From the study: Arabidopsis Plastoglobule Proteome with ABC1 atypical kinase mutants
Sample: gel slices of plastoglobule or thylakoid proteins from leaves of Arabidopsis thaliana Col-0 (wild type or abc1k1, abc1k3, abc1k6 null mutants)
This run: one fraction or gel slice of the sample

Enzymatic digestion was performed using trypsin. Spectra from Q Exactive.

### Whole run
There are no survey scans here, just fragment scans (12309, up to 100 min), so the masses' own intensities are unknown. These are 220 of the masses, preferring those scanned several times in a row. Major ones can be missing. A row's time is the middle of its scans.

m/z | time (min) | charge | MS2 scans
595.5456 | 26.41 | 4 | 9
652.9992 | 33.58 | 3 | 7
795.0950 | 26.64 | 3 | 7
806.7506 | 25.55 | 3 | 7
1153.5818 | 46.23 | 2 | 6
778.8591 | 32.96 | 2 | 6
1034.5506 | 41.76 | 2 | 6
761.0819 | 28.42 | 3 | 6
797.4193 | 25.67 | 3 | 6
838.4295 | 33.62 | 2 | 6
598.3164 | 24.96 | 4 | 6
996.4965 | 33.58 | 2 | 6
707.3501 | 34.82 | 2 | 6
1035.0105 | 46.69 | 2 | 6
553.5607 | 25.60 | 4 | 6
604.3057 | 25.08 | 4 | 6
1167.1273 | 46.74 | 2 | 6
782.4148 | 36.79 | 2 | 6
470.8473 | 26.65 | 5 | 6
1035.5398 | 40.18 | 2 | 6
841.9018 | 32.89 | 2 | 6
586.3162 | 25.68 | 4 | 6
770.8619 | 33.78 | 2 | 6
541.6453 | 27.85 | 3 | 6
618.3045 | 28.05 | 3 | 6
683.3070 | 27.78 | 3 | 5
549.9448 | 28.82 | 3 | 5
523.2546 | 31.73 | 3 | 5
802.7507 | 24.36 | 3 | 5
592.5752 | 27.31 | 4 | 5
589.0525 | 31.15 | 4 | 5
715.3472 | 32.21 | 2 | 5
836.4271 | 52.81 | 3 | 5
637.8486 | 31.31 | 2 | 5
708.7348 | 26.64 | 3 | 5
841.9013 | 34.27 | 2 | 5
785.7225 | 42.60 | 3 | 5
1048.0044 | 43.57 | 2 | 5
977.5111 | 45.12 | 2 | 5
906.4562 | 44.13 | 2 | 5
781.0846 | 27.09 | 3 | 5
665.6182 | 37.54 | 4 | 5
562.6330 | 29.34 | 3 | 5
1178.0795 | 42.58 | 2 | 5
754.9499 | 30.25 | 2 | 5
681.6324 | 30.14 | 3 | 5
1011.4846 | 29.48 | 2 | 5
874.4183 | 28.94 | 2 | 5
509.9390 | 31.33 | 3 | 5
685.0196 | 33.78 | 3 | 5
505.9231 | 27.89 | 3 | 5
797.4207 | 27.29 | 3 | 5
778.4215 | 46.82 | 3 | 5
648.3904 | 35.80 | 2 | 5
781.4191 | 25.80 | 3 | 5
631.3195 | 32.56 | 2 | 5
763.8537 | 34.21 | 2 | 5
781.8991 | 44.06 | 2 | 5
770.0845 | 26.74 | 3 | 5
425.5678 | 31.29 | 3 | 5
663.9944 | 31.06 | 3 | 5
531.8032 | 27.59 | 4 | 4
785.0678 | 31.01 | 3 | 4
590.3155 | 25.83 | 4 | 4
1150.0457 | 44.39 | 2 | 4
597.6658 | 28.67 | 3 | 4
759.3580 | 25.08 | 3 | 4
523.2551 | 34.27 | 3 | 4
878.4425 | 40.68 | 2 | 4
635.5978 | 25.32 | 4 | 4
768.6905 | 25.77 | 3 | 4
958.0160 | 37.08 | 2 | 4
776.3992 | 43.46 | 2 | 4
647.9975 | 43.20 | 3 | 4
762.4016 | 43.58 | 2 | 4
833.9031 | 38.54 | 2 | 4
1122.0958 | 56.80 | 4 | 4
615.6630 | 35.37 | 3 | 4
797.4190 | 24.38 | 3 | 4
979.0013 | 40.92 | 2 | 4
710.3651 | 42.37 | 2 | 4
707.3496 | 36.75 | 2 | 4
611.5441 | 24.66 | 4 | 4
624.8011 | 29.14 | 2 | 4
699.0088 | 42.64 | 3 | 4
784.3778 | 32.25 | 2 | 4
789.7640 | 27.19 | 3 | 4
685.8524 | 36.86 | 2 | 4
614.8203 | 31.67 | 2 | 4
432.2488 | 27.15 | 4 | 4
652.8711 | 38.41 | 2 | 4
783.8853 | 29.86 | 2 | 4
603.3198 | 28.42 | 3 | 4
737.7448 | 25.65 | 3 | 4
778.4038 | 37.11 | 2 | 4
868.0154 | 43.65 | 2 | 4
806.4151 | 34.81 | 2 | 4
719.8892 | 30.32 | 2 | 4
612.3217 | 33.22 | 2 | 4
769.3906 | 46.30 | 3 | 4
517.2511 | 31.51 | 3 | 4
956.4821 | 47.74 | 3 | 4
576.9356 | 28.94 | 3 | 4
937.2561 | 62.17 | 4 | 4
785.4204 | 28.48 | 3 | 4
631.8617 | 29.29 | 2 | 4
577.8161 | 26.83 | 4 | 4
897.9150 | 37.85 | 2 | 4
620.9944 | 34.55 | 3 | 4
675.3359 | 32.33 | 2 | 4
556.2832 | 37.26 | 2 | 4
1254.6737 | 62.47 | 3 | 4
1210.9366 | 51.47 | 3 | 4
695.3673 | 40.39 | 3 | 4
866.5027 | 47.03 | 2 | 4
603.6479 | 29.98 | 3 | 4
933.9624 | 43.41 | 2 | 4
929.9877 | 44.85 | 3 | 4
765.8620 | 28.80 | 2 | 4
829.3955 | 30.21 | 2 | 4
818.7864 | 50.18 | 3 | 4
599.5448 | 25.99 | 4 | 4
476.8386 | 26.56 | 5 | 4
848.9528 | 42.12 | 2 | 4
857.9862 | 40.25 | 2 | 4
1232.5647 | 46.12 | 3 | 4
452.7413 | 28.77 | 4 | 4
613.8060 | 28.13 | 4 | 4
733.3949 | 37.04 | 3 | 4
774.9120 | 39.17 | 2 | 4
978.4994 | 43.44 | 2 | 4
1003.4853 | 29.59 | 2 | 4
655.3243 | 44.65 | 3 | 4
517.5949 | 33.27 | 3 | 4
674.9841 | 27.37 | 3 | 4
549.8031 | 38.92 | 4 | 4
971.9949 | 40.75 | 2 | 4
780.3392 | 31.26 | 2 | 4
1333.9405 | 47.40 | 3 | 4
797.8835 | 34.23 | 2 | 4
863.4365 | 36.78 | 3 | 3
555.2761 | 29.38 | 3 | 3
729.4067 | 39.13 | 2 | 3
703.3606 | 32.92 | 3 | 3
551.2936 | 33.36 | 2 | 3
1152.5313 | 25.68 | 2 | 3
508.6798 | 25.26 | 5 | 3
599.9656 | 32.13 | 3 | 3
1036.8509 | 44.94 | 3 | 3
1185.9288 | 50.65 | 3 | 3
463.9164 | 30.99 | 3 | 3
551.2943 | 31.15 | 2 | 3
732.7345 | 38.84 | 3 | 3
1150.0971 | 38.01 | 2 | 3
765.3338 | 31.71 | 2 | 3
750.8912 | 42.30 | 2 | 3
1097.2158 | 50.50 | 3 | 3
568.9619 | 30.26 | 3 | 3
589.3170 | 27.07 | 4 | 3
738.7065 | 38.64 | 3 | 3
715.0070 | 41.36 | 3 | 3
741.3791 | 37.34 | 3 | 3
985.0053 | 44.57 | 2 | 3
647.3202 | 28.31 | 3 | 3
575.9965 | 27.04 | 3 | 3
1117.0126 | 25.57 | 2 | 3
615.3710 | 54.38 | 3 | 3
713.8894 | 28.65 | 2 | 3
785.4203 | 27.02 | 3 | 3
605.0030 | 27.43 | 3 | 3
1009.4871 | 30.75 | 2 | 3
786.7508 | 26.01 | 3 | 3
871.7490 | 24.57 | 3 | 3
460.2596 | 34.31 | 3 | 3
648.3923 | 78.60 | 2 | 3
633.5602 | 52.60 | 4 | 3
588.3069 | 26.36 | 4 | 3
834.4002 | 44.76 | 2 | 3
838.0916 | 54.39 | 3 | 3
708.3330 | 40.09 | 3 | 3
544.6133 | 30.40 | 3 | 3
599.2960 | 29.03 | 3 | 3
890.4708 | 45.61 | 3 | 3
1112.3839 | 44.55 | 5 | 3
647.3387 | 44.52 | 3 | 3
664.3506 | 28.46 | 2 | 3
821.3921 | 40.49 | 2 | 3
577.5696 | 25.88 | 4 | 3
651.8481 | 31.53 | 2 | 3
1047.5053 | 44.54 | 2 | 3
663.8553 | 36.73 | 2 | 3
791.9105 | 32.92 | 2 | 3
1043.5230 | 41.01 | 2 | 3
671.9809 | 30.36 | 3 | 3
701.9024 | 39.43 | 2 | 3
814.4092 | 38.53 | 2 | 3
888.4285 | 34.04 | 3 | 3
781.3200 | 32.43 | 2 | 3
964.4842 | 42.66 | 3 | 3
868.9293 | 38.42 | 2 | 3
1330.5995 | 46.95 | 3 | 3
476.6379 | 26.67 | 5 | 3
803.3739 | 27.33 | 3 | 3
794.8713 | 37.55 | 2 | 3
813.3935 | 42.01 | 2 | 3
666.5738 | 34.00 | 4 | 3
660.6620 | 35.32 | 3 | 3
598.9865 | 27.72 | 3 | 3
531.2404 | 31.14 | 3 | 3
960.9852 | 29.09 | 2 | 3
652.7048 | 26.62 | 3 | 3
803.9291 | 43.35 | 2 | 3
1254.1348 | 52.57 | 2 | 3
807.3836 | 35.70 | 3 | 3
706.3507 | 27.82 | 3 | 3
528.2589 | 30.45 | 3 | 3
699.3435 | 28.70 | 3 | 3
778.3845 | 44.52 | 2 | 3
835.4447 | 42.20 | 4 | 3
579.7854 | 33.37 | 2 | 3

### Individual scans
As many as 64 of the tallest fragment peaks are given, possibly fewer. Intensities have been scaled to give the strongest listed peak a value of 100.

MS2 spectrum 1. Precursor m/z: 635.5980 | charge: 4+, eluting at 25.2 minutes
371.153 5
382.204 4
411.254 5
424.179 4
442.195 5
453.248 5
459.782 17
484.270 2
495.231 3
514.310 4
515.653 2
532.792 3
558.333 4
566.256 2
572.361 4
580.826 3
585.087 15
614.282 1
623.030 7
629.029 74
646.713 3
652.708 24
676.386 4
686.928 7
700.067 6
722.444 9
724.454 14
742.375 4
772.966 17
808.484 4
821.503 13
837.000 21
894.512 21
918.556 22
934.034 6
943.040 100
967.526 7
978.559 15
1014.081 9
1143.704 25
Leading candidate: DSPAAAAAPDGATATKPKPPPIGPK(+57.02)R
Probability correct: 70%
Peak annotations: y4 514.310, y6 724.454, y7 821.503, y7++ 411.254, y8 918.556, y8++ 459.782, y10 1143.704, y10++ 572.361, y12++ 686.928, y13++ 722.444, y14++ 772.966, y14+++ 515.653, y15++ 808.484, y16++ 837.000, y16+++ 558.333, y17++ 894.512, y18++ 943.040, y18+++ 629.029, y19++ 978.559, y19+++ 652.708, y20++ 1014.081, y20+++ 676.386, y21+++ 700.067, y24++++ 585.087, b5 442.195, y18-H2O++ 934.034, b7-H2O 566.256, int PAAAAA 453.248

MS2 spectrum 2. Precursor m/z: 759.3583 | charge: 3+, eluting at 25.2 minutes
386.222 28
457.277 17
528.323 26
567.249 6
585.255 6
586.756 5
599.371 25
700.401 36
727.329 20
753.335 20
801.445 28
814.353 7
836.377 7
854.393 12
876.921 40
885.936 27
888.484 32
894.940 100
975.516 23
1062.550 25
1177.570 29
Leading candidate: AAEDTPPATASSDSSSTTAAAAPAK
Probability correct: 99%
Peak annotations: y5 457.277, y6 528.323, y8 700.401, y9 801.445, y10 888.484, y11 975.516, y12 1062.550, y13 1177.570, y20++ 894.940, b6 585.255, b9 854.393, y20-H2O++ 885.936, b6-H2O 567.249, b9-H2O 836.377

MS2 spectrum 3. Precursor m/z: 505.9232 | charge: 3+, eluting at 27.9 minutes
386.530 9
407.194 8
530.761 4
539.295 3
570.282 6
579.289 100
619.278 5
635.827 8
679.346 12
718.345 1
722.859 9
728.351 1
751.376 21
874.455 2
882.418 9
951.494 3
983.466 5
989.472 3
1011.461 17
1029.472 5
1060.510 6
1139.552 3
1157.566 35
Leading candidate: ASSIPADRVPDMEK
Probability correct: 99%
Peak annotations: y3 407.194, y5 619.278, y6 718.345, y7 874.455, y8 989.472, y9 1060.510, y9++ 530.761, y10 1157.566, y10++ 579.289, y11++ 635.827, y12++ 679.346, y13++ 722.859, y10-H2O 1139.552, y10-H2O++ 570.282, int PADRV 539.295

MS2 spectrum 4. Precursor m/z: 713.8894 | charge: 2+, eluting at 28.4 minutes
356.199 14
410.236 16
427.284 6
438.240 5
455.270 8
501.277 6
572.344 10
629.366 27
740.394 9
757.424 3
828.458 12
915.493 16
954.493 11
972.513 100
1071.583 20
Leading candidate: LGANVGSAQGPTGLGK
Probability correct: 90%
Peak annotations: y6 572.344, y7 629.366, y8 757.424, y9 828.458, y10 915.493, y11 972.513, y12 1071.583, b4 356.199, b5 455.270, y8-NH3 740.394, y11-H2O 954.493, b5-NH3 438.240

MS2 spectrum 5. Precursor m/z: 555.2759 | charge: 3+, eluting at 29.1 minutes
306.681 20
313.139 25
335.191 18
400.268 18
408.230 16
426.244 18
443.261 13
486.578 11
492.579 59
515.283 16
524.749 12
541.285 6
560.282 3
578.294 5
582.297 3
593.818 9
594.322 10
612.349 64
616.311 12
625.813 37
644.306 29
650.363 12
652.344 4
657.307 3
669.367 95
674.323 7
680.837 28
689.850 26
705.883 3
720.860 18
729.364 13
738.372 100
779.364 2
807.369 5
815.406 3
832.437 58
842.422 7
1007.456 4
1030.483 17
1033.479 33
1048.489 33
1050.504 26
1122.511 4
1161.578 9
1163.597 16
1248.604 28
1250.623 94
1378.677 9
Leading candidate: STPQSIW(+31.99)YGPDRPK
Probability correct: 90%
Peak annotations: y3 400.268, y5 612.349, y5++ 306.681, y6 669.367, y6++ 335.191, y7 832.437, y8 1050.504, y9 1163.597, y9++ 582.297, y10 1250.623, y10++ 625.813, y11 1378.677, y11++ 689.850, y12++ 738.372, y12+++ 492.579, y6-NH3 652.344, y7-NH3 815.406, y8-NH3 1033.479, y11-H2O++ 680.837, y12-H2O++ 729.364, int PQSIW(+31.99) 644.306, int PQSIW(+31.99)Y 807.369

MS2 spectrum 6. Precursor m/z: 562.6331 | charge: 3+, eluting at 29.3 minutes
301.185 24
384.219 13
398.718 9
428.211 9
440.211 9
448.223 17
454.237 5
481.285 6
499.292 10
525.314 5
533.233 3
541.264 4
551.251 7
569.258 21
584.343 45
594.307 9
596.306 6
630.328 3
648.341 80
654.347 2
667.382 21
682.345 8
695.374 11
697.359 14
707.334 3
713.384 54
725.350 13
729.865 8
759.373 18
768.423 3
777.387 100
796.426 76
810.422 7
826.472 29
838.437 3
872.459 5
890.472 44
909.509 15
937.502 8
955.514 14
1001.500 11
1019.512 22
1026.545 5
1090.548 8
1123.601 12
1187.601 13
Leading candidate: VKPSSPAELESLM(+15.99)GPK
Probability correct: 99%
Peak annotations: y3 301.185, y4 448.223, y6 648.341, y7 777.387, y8 890.472, y9 1019.512, y10 1090.548, y11 1187.601, y11++ 594.307, y14++ 729.865, b5 499.292, b7 667.382, b8 796.426, b8++ 398.718, b9 909.509, y6-CH4SO 584.343, y6-H2O 630.328, y7-CH4SO 713.384, y7-H2O 759.373, y8-CH4SO 826.472, y8-H2O 872.459, y9-CH4SO 955.514, y9-H2O 1001.500, y10-CH4SO 1026.545, y11-CH4SO 1123.601, b5-H2O 481.285, int PSSPAE 569.258

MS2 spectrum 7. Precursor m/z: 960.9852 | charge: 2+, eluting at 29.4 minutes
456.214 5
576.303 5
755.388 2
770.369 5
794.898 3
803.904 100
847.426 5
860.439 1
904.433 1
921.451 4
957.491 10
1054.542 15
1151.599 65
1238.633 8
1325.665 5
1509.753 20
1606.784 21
Leading candidate: NISPPSSSPPPPSAEEVTK
Probability correct: 99%
Peak annotations: y8 860.439, y9 957.491, y10 1054.542, y11 1151.599, y11++ 576.303, y12 1238.633, y13 1325.665, y15 1509.753, y15++ 755.388, y16 1606.784, y16++ 803.904, y17++ 847.426, b8 770.369, y16-H2O++ 794.898

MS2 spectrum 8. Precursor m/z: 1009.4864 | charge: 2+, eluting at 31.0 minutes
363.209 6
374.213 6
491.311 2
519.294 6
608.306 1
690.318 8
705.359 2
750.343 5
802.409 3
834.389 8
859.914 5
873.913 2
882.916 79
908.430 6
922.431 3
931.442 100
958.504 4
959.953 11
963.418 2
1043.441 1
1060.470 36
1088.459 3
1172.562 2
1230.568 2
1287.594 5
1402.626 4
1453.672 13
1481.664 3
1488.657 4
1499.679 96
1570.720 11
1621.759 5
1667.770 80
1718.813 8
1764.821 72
Leading candidate: VGPPPAPS(+27.99)GGLPGTDNSDQAR
Probability correct: 90%
Peak annotations: y3 374.213, y6 690.318, y9 963.418, y10 1060.470, y12 1230.568, y13 1287.594, y14 1402.626, y15 1499.679, y15++ 750.343, y16 1570.720, y17 1667.770, y17++ 834.389, y18 1764.821, y18++ 882.916, y19++ 931.442, y20++ 959.953, b6 519.294, b11 958.504, y10-NH3 1043.441, y15-H2O 1481.664, y18-H2O++ 873.913, y19-H2O++ 922.431

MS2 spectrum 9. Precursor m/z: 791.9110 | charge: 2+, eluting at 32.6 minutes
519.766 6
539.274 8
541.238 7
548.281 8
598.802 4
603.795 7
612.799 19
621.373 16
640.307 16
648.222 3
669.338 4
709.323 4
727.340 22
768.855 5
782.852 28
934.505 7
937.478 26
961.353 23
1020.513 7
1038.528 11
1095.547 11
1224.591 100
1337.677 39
Leading candidate: STSQHVSPITGEILN
Probability correct: 99%
Peak annotations: b5 541.238, b6 640.307, b7 727.340, b9 937.478, b10 1038.528, b10++ 519.766, b11 1095.547, b11++ 548.281, b12 1224.591, b12++ 612.799, b13 1337.677, b13++ 669.338, b7-H2O 709.323, b10-H2O 1020.513, b11-H2O++ 539.274, b12-H2O++ 603.795

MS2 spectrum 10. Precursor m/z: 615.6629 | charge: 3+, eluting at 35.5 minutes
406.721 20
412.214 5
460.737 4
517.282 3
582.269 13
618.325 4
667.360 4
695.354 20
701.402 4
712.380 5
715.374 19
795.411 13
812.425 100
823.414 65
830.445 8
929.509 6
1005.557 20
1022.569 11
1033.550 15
Leading candidate: DRFYLQPLPPTEAAAR
Probability correct: 99%
Peak annotations: y5 517.282, y6 618.325, y7 715.374, y8 812.425, y8++ 406.721, y10 1022.569, b4 582.269, b5 695.354, b6 823.414, b6++ 412.214, b7++ 460.737, b8 1033.550, y8-NH3 795.411, a5 667.360, a8 1005.557

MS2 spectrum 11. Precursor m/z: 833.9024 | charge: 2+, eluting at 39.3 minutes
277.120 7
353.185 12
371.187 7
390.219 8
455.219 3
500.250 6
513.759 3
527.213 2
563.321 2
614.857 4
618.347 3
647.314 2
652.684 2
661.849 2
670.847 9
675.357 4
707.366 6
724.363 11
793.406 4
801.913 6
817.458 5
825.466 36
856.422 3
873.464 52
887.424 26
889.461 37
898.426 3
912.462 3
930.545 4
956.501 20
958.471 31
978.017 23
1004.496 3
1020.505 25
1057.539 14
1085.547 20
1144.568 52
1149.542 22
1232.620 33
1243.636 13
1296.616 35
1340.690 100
Leading candidate: EQIFEM(+15.99)PTGGAAIMR
Probability correct: 90%
Peak annotations: y6 618.347, y7 675.357, y9 873.464, y10 1020.505, y11 1149.542, y12 1296.616, b3 371.187, b5 647.314, y9-NH3 856.422, y10-CH4SO 956.501, y11-CH4SO 1085.547, y12-CH4SO 1232.620, b3-H2O 353.185, b4-H2O 500.250

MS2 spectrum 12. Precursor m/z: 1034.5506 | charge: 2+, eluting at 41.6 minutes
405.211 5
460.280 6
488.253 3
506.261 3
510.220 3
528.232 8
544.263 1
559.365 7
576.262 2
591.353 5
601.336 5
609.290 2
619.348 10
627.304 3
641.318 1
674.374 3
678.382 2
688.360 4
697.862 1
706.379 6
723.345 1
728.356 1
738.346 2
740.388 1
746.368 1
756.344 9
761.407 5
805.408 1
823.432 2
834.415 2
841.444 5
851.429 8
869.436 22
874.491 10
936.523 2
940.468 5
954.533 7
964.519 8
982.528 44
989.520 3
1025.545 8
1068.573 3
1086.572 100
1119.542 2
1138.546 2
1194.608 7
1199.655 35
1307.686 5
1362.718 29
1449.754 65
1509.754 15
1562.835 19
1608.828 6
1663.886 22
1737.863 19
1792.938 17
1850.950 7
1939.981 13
Leading candidate: KFETLSYLPDLSDVELAK
Probability correct: 99%
Peak annotations: y4 460.280, y6 674.374, y7 761.407, y8 874.491, y9 989.520, y10 1086.572, y11 1199.655, y12 1362.718, y13 1449.754, y14 1562.835, y15 1663.886, y16 1792.938, y17 1939.981, b3 405.211, b4 506.261, b5 619.348, b6 706.379, b7 869.436, b8 982.528, b10 1194.608, b11 1307.686, b12++ 697.862, b13 1509.754, b14 1608.828, b15 1737.863, b16 1850.950, b4-H2O 488.253, b5-H2O 601.336, b7-H2O 851.429, b8-H2O 964.519, b13-H2O++ 746.368, a5 591.353, a6 678.382, a7 841.444, a8 954.533, p-H2O++ 1025.545, int PDLSD 528.232, int PDLSDV 627.304

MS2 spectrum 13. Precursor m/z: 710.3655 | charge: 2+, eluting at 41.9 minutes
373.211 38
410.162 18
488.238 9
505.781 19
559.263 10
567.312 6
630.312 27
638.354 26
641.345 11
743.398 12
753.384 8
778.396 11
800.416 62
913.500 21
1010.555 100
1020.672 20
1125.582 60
Leading candidate: FFDPLGLAADPEK
Probability correct: 99%
Peak annotations: y3 373.211, y4 488.238, y6 630.312, y7 743.398, y8 800.416, y9 913.500, y10 1010.555, y10++ 505.781, y11 1125.582

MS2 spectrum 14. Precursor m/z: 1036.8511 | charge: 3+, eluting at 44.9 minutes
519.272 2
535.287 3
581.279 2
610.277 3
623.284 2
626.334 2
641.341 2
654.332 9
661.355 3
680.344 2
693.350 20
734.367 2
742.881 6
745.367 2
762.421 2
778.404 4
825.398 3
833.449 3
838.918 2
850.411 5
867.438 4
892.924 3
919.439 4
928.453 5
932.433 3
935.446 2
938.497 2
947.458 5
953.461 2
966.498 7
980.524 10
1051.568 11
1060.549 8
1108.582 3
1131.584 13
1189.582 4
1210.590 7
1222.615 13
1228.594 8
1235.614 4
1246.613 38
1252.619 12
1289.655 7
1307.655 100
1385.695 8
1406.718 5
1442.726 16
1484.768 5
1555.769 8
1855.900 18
Leading candidate: GPSPPVGFQVAANYVAM(+15.99)VPSGQIFDSSLEK
Probability correct: 85%
Peak annotations: y7 825.398, y8 938.497, y11 1210.590, y12 1307.655, y12++ 654.332, y13 1406.718, b6 535.287, b9 867.438, b10 966.498, b12 1108.582, b13 1222.615, b14 1385.695, b15 1484.768, b16 1555.769, y12-H2O 1289.655, y17-NH3++ 935.446, b9-NH3 850.411, int PPVGFQ 626.334

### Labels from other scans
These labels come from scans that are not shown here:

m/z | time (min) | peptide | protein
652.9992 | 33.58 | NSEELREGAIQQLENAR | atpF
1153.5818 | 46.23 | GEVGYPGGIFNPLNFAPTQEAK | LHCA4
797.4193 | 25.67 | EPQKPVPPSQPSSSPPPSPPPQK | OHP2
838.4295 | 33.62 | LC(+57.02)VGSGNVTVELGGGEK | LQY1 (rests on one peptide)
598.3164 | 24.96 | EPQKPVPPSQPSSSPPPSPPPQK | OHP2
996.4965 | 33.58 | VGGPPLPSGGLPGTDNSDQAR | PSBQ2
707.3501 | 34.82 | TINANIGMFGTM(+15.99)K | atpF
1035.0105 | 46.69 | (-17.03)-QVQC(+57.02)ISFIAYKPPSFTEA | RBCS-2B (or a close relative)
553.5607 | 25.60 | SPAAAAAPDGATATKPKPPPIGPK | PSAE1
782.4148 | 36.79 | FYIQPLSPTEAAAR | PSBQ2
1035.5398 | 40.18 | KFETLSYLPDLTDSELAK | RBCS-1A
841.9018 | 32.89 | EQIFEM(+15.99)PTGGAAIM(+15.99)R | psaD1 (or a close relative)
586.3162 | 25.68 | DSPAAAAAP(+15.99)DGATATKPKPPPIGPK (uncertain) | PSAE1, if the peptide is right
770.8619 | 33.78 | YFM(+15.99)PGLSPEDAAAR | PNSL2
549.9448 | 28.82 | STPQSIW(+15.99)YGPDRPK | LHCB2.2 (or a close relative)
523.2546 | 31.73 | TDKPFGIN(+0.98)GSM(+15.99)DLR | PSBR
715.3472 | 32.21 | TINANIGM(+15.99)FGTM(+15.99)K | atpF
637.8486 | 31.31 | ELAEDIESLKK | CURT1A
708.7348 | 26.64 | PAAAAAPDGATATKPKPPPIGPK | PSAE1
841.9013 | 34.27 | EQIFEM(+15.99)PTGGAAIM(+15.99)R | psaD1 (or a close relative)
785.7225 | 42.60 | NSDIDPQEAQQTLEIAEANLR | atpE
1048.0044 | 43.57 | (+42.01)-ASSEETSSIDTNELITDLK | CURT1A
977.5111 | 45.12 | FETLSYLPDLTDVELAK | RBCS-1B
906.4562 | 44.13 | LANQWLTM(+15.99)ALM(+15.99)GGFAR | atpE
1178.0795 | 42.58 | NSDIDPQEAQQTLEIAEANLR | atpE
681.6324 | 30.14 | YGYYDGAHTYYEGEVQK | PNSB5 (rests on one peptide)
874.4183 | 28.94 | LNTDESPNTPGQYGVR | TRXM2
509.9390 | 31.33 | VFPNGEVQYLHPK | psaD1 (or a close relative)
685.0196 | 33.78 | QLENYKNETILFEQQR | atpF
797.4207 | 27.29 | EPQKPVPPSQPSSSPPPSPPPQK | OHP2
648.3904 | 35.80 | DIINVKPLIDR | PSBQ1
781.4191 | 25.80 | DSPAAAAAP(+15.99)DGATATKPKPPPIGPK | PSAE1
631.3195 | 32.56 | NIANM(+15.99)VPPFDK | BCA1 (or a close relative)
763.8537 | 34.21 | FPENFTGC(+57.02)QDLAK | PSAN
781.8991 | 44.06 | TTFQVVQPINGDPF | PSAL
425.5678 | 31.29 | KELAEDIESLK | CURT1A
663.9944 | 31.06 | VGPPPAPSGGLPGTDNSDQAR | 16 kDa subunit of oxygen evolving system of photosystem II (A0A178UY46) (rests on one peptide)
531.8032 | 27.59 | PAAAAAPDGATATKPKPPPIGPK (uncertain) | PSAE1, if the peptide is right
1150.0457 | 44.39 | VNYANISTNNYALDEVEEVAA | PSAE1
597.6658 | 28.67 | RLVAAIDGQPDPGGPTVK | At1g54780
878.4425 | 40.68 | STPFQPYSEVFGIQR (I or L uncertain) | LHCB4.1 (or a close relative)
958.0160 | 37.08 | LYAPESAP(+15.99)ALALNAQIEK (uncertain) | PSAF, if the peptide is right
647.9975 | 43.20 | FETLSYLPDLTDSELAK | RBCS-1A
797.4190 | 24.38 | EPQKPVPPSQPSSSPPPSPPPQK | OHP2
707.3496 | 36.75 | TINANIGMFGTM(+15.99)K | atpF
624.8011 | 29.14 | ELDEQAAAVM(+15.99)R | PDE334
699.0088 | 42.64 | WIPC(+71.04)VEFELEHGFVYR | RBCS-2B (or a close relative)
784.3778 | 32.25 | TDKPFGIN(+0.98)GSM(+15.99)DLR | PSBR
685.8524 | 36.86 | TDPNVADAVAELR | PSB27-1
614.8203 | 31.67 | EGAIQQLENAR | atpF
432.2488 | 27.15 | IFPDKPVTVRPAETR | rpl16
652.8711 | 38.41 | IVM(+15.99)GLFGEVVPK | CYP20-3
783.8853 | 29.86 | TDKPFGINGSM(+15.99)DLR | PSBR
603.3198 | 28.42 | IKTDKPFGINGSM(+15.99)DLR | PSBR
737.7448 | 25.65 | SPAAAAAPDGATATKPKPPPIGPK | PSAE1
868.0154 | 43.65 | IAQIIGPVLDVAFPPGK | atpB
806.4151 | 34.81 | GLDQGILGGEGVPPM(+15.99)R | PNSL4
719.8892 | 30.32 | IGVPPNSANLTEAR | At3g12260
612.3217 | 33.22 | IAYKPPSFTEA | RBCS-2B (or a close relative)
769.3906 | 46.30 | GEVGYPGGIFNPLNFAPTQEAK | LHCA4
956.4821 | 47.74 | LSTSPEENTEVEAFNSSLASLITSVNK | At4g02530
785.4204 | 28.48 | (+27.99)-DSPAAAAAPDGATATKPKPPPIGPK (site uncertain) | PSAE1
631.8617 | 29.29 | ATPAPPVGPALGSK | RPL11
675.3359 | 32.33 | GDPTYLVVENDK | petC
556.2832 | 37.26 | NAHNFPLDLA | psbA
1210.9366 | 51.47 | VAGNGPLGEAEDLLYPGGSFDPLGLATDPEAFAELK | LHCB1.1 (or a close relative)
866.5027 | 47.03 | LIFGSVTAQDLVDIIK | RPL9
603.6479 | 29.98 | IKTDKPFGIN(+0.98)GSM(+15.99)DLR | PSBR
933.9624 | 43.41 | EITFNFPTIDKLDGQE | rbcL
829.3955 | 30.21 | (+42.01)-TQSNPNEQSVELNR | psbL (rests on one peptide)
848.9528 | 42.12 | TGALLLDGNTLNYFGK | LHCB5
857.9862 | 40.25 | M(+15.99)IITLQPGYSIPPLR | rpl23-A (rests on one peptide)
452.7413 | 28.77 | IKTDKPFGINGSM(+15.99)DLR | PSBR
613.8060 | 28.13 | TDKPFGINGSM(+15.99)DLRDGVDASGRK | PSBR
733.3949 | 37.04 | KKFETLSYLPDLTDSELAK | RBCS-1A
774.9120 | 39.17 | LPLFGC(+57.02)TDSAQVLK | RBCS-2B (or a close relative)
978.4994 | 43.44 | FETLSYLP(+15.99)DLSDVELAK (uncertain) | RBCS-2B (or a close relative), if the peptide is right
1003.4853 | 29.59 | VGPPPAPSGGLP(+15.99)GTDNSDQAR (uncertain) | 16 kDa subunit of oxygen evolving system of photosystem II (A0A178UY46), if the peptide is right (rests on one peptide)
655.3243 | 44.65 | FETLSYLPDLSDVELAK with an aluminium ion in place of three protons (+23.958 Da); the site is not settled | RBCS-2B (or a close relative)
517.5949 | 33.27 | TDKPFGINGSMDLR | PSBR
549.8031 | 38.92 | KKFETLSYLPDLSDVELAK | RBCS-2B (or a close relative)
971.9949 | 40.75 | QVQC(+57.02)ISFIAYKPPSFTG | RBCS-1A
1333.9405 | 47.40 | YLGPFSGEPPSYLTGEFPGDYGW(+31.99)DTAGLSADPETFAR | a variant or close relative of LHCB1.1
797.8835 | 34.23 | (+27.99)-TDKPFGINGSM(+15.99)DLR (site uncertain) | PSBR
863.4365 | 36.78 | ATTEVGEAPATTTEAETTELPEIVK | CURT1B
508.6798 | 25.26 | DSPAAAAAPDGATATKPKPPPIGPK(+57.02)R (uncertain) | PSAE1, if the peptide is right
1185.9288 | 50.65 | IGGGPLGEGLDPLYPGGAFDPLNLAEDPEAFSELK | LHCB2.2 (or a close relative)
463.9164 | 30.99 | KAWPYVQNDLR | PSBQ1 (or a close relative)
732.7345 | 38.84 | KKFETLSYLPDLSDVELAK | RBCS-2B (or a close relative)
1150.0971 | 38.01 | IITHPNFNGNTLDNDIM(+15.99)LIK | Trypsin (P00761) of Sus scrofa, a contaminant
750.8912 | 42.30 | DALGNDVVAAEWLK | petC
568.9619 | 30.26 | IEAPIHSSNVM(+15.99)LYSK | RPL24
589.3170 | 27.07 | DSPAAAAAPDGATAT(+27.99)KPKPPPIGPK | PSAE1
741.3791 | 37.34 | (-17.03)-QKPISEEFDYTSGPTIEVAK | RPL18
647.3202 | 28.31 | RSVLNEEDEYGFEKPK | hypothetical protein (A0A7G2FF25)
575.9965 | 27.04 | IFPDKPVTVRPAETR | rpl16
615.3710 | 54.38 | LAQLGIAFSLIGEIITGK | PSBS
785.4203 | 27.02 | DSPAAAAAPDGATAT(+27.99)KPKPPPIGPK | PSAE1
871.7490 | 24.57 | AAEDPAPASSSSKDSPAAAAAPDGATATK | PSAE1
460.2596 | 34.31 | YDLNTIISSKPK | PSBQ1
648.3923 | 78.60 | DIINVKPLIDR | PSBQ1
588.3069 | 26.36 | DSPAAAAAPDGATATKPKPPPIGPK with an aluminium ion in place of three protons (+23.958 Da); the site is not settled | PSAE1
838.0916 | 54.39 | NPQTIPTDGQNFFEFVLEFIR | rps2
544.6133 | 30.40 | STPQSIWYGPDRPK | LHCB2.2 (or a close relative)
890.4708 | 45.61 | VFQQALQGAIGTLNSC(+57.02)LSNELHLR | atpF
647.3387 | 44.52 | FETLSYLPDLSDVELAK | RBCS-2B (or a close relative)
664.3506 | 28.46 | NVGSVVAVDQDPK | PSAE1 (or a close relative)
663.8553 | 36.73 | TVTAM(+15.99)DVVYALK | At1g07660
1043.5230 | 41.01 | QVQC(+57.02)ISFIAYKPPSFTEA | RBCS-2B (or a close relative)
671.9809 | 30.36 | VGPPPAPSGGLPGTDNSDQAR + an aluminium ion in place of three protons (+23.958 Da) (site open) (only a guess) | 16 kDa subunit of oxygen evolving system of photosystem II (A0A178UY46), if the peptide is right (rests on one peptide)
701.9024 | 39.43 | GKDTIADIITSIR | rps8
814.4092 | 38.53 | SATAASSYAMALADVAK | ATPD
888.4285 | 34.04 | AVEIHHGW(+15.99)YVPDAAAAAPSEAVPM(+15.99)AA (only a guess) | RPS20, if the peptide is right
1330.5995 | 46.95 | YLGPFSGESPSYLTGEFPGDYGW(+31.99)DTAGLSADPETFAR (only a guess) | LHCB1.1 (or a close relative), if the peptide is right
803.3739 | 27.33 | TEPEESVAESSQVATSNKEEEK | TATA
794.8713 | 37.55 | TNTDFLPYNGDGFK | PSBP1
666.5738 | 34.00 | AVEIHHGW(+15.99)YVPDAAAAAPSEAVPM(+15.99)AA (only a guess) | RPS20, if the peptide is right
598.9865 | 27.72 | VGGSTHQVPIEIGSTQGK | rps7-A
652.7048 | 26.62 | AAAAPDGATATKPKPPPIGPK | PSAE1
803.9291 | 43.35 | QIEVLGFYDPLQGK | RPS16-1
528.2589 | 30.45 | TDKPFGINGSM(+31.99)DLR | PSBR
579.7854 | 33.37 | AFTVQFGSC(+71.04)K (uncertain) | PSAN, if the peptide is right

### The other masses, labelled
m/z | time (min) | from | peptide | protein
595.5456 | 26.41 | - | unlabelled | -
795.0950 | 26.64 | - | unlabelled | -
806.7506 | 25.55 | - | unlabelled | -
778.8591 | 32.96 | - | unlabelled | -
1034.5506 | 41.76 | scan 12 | KFETLSYLPDLSDVELAK | RBCS-2B (or a close relative)
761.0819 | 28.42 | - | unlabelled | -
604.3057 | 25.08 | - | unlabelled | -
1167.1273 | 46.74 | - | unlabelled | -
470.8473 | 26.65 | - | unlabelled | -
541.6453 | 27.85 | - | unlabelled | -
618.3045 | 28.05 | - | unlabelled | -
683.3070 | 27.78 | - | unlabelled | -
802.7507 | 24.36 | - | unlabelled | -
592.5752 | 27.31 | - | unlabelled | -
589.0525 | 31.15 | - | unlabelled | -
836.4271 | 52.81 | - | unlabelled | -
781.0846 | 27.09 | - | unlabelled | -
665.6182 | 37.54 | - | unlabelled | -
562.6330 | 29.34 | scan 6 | VKPSSPAELESLM(+15.99)GPK | GDH1
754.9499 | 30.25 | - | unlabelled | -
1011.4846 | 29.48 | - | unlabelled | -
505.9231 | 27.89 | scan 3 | ASSIPADRVPDMEK | petC
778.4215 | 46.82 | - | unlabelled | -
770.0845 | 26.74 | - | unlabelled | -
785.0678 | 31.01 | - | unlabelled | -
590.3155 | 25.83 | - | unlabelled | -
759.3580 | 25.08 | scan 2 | AAEDTPPATASSDSSSTTAAAAPAK | PSAE2
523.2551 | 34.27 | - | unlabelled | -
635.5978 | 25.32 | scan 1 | DSPAAAAAPDGATATKPKPPPIGPK(+57.02)R (uncertain) | PSAE1, if the peptide is right
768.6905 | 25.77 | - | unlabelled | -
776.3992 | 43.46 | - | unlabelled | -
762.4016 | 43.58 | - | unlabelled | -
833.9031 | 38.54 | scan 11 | EQIFEM(+15.99)PTGGAAIMR | psaD1 (or a close relative)
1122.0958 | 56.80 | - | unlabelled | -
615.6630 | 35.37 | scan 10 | DRFYLQPLPPTEAAAR | PSBQ1
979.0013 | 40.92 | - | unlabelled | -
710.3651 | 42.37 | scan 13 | FFDPLGLAADPEK | LHCB4.1
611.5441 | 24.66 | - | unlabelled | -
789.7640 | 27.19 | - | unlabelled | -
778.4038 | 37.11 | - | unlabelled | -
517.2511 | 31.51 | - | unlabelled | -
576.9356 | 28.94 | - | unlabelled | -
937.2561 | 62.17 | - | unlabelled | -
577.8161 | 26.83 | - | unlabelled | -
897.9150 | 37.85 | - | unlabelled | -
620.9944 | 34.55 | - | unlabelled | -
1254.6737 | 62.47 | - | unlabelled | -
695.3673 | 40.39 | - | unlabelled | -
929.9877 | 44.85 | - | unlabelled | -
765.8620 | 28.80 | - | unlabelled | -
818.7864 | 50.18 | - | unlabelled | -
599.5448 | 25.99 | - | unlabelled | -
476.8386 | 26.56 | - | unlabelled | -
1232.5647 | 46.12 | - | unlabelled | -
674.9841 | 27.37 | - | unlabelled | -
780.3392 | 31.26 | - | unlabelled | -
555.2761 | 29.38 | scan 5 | STPQSIW(+31.99)YGPDRPK | LHCB2.2 (or a close relative)
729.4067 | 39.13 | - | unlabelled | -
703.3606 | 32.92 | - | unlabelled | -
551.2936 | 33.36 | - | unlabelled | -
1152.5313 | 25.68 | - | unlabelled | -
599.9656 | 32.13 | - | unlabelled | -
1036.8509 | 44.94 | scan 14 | GPSPPVGFQVAANYVAM(+15.99)VPSGQIFDSSLEK | FKBP16-3
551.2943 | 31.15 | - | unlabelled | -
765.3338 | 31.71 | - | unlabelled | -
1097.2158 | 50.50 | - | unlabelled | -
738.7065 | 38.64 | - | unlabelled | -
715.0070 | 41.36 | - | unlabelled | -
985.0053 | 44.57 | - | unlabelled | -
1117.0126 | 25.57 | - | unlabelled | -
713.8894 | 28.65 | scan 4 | LGANVGSAQGPTGLGK | psbC
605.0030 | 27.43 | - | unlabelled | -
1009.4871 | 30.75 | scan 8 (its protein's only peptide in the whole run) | VGPPPAPS(+27.99)GGLPGTDNSDQAR | 16 kDa subunit of oxygen evolving system of photosystem II (A0A178UY46) (rests on one peptide)
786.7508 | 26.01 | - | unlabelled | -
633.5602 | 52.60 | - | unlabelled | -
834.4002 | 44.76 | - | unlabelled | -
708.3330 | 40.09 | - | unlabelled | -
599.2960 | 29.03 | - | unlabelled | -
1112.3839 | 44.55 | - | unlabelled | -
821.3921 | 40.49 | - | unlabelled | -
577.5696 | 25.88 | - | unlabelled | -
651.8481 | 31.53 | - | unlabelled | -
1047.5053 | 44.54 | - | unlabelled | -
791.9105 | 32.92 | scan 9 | STSQHVSPITGEILN | RPS16-1
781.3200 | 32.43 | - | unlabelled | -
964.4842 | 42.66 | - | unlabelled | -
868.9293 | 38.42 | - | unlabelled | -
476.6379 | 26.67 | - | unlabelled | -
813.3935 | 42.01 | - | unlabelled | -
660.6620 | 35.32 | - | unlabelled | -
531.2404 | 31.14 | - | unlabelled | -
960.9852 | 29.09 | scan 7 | NISPPSSSPPPPSAEEVTK | hypothetical protein (A0A7G2EE86)
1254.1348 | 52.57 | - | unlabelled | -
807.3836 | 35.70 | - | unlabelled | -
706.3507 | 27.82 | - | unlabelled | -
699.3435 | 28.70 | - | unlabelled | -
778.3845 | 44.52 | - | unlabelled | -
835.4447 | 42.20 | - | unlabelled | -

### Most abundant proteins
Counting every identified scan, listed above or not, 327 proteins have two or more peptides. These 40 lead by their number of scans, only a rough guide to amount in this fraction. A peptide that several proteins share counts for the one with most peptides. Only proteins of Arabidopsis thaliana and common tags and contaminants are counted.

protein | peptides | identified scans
Trypsin (P00761, Sus scrofa), a common contaminant | 16 | 176
Ribulose bisphosphate carboxylase small subunit 2B, chloroplastic (RBCS-2B, P10797) (or a close relative) | 25 | 170
Photosystem I reaction center subunit IV A, chloroplastic (PSAE1, Q9S831) | 20 | 136
Oxygen-evolving enhancer protein 3-1, chloroplastic (PSBQ1, Q9XFT3) | 26 | 116
Cytochrome b559 subunit alpha (psbE, P56779) | 5 | 105
Photosystem II 10 kDa polypeptide, chloroplastic (PSBR, P27202) | 8 | 90
ATP synthase subunit b, chloroplastic (atpF, P56759) | 21 | 83
ATP synthase epsilon chain, chloroplastic (atpE, P09468) | 20 | 76
Ribulose bisphosphate carboxylase small subunit 1A, chloroplastic (RBCS-1A, P10795) | 18 | 76
Cytochrome b6-f complex iron-sulfur subunit, chloroplastic (petC, Q9ZR03) | 14 | 74
AT4g32260/F10M6_100 (PDE334, Q42139) | 12 | 71
Photosystem I reaction center subunit II-1, chloroplastic (psaD1, Q9S7H1) (or a close relative) | 10 | 66
Oxygen-evolving enhancer protein 3-2, chloroplastic (PSBQ2, Q41932) | 16 | 59
Photosystem I reaction center subunit XI, chloroplastic (PSAL, Q9SUI4) | 14 | 58
Chlorophyll a-b binding protein 2, chloroplastic (LHCB1.1, P0CJ48) (or a close relative) | 19 | 57
Chlorophyll a-b binding protein CP26, chloroplastic (LHCB5, Q9XF89) | 15 | 45
Photosystem I reaction center subunit III, chloroplastic (PSAF, Q9SHE8) | 11 | 44
Protein CURVATURE THYLAKOID 1A, chloroplastic (CURT1A, O04616) | 10 | 37
Photosystem I reaction center subunit N, chloroplastic (PSAN, P49107) | 9 | 31
ATP synthase subunit beta, chloroplastic (atpB, P19366) | 14 | 30
Chlorophyll a-b binding protein 4, chloroplastic (LHCA4, P27521) | 10 | 30
Peptidyl-prolyl cis-trans isomerase CYP20-3, chloroplastic (CYP20-3, P34791) | 9 | 28
Ribulose bisphosphate carboxylase small subunit 1B, chloroplastic (RBCS-1B, P10796) | 7 | 27
Light-harvesting complex-like protein OHP2, chloroplastic (OHP2, Q9FEC1) | 4 | 27
Chlorophyll a-b binding protein 2.2, chloroplastic (LHCB2.2, Q9S7J7) (or a close relative) | 8 | 25
Chlorophyll a-b binding protein 6, chloroplastic (LHCA1, Q01667) | 9 | 23
Thylakoid soluble phosphoprotein (F13I12.120, Q9SD66) | 8 | 22
Chlorophyll a-b binding protein CP29.1, chloroplastic (LHCB4.1, Q07473) | 7 | 21
Photosystem II 22 kDa protein, chloroplastic (PSBS, Q9XF91) | 6 | 21
ATP synthase subunit delta, chloroplastic (ATPD, Q9SSS9) | 11 | 20
Beta carbonic anhydrase 1, chloroplastic (BCA1, P27140) | 11 | 20
Ribulose bisphosphate carboxylase large chain (rbcL, O03042) | 12 | 19
Small ribosomal subunit protein uS2c (rps2, A0A7G2FND8) | 12 | 19
Peroxiredoxin Q, chloroplastic (PRXQ, Q9LU86) | 10 | 19
Large ribosomal subunit protein uL11c (RPL11, Q9MAP3) | 8 | 19
Photosystem I reaction center subunit IV B, chloroplastic (PSAE2, Q9S714) | 7 | 19
Thylakoid lumenal 16.5 kDa protein, chloroplastic (At4g02530, O22773) | 7 | 19
Small ribosomal subunit protein bS16cy (RPS16-1, O65686) | 6 | 19
Photosystem II CP47 reaction center protein (psbB, P56777) | 10 | 18
Chlorophyll a-b binding protein, chloroplastic (AN1_LOCUS1714, A0A654EA44) | 8 | 18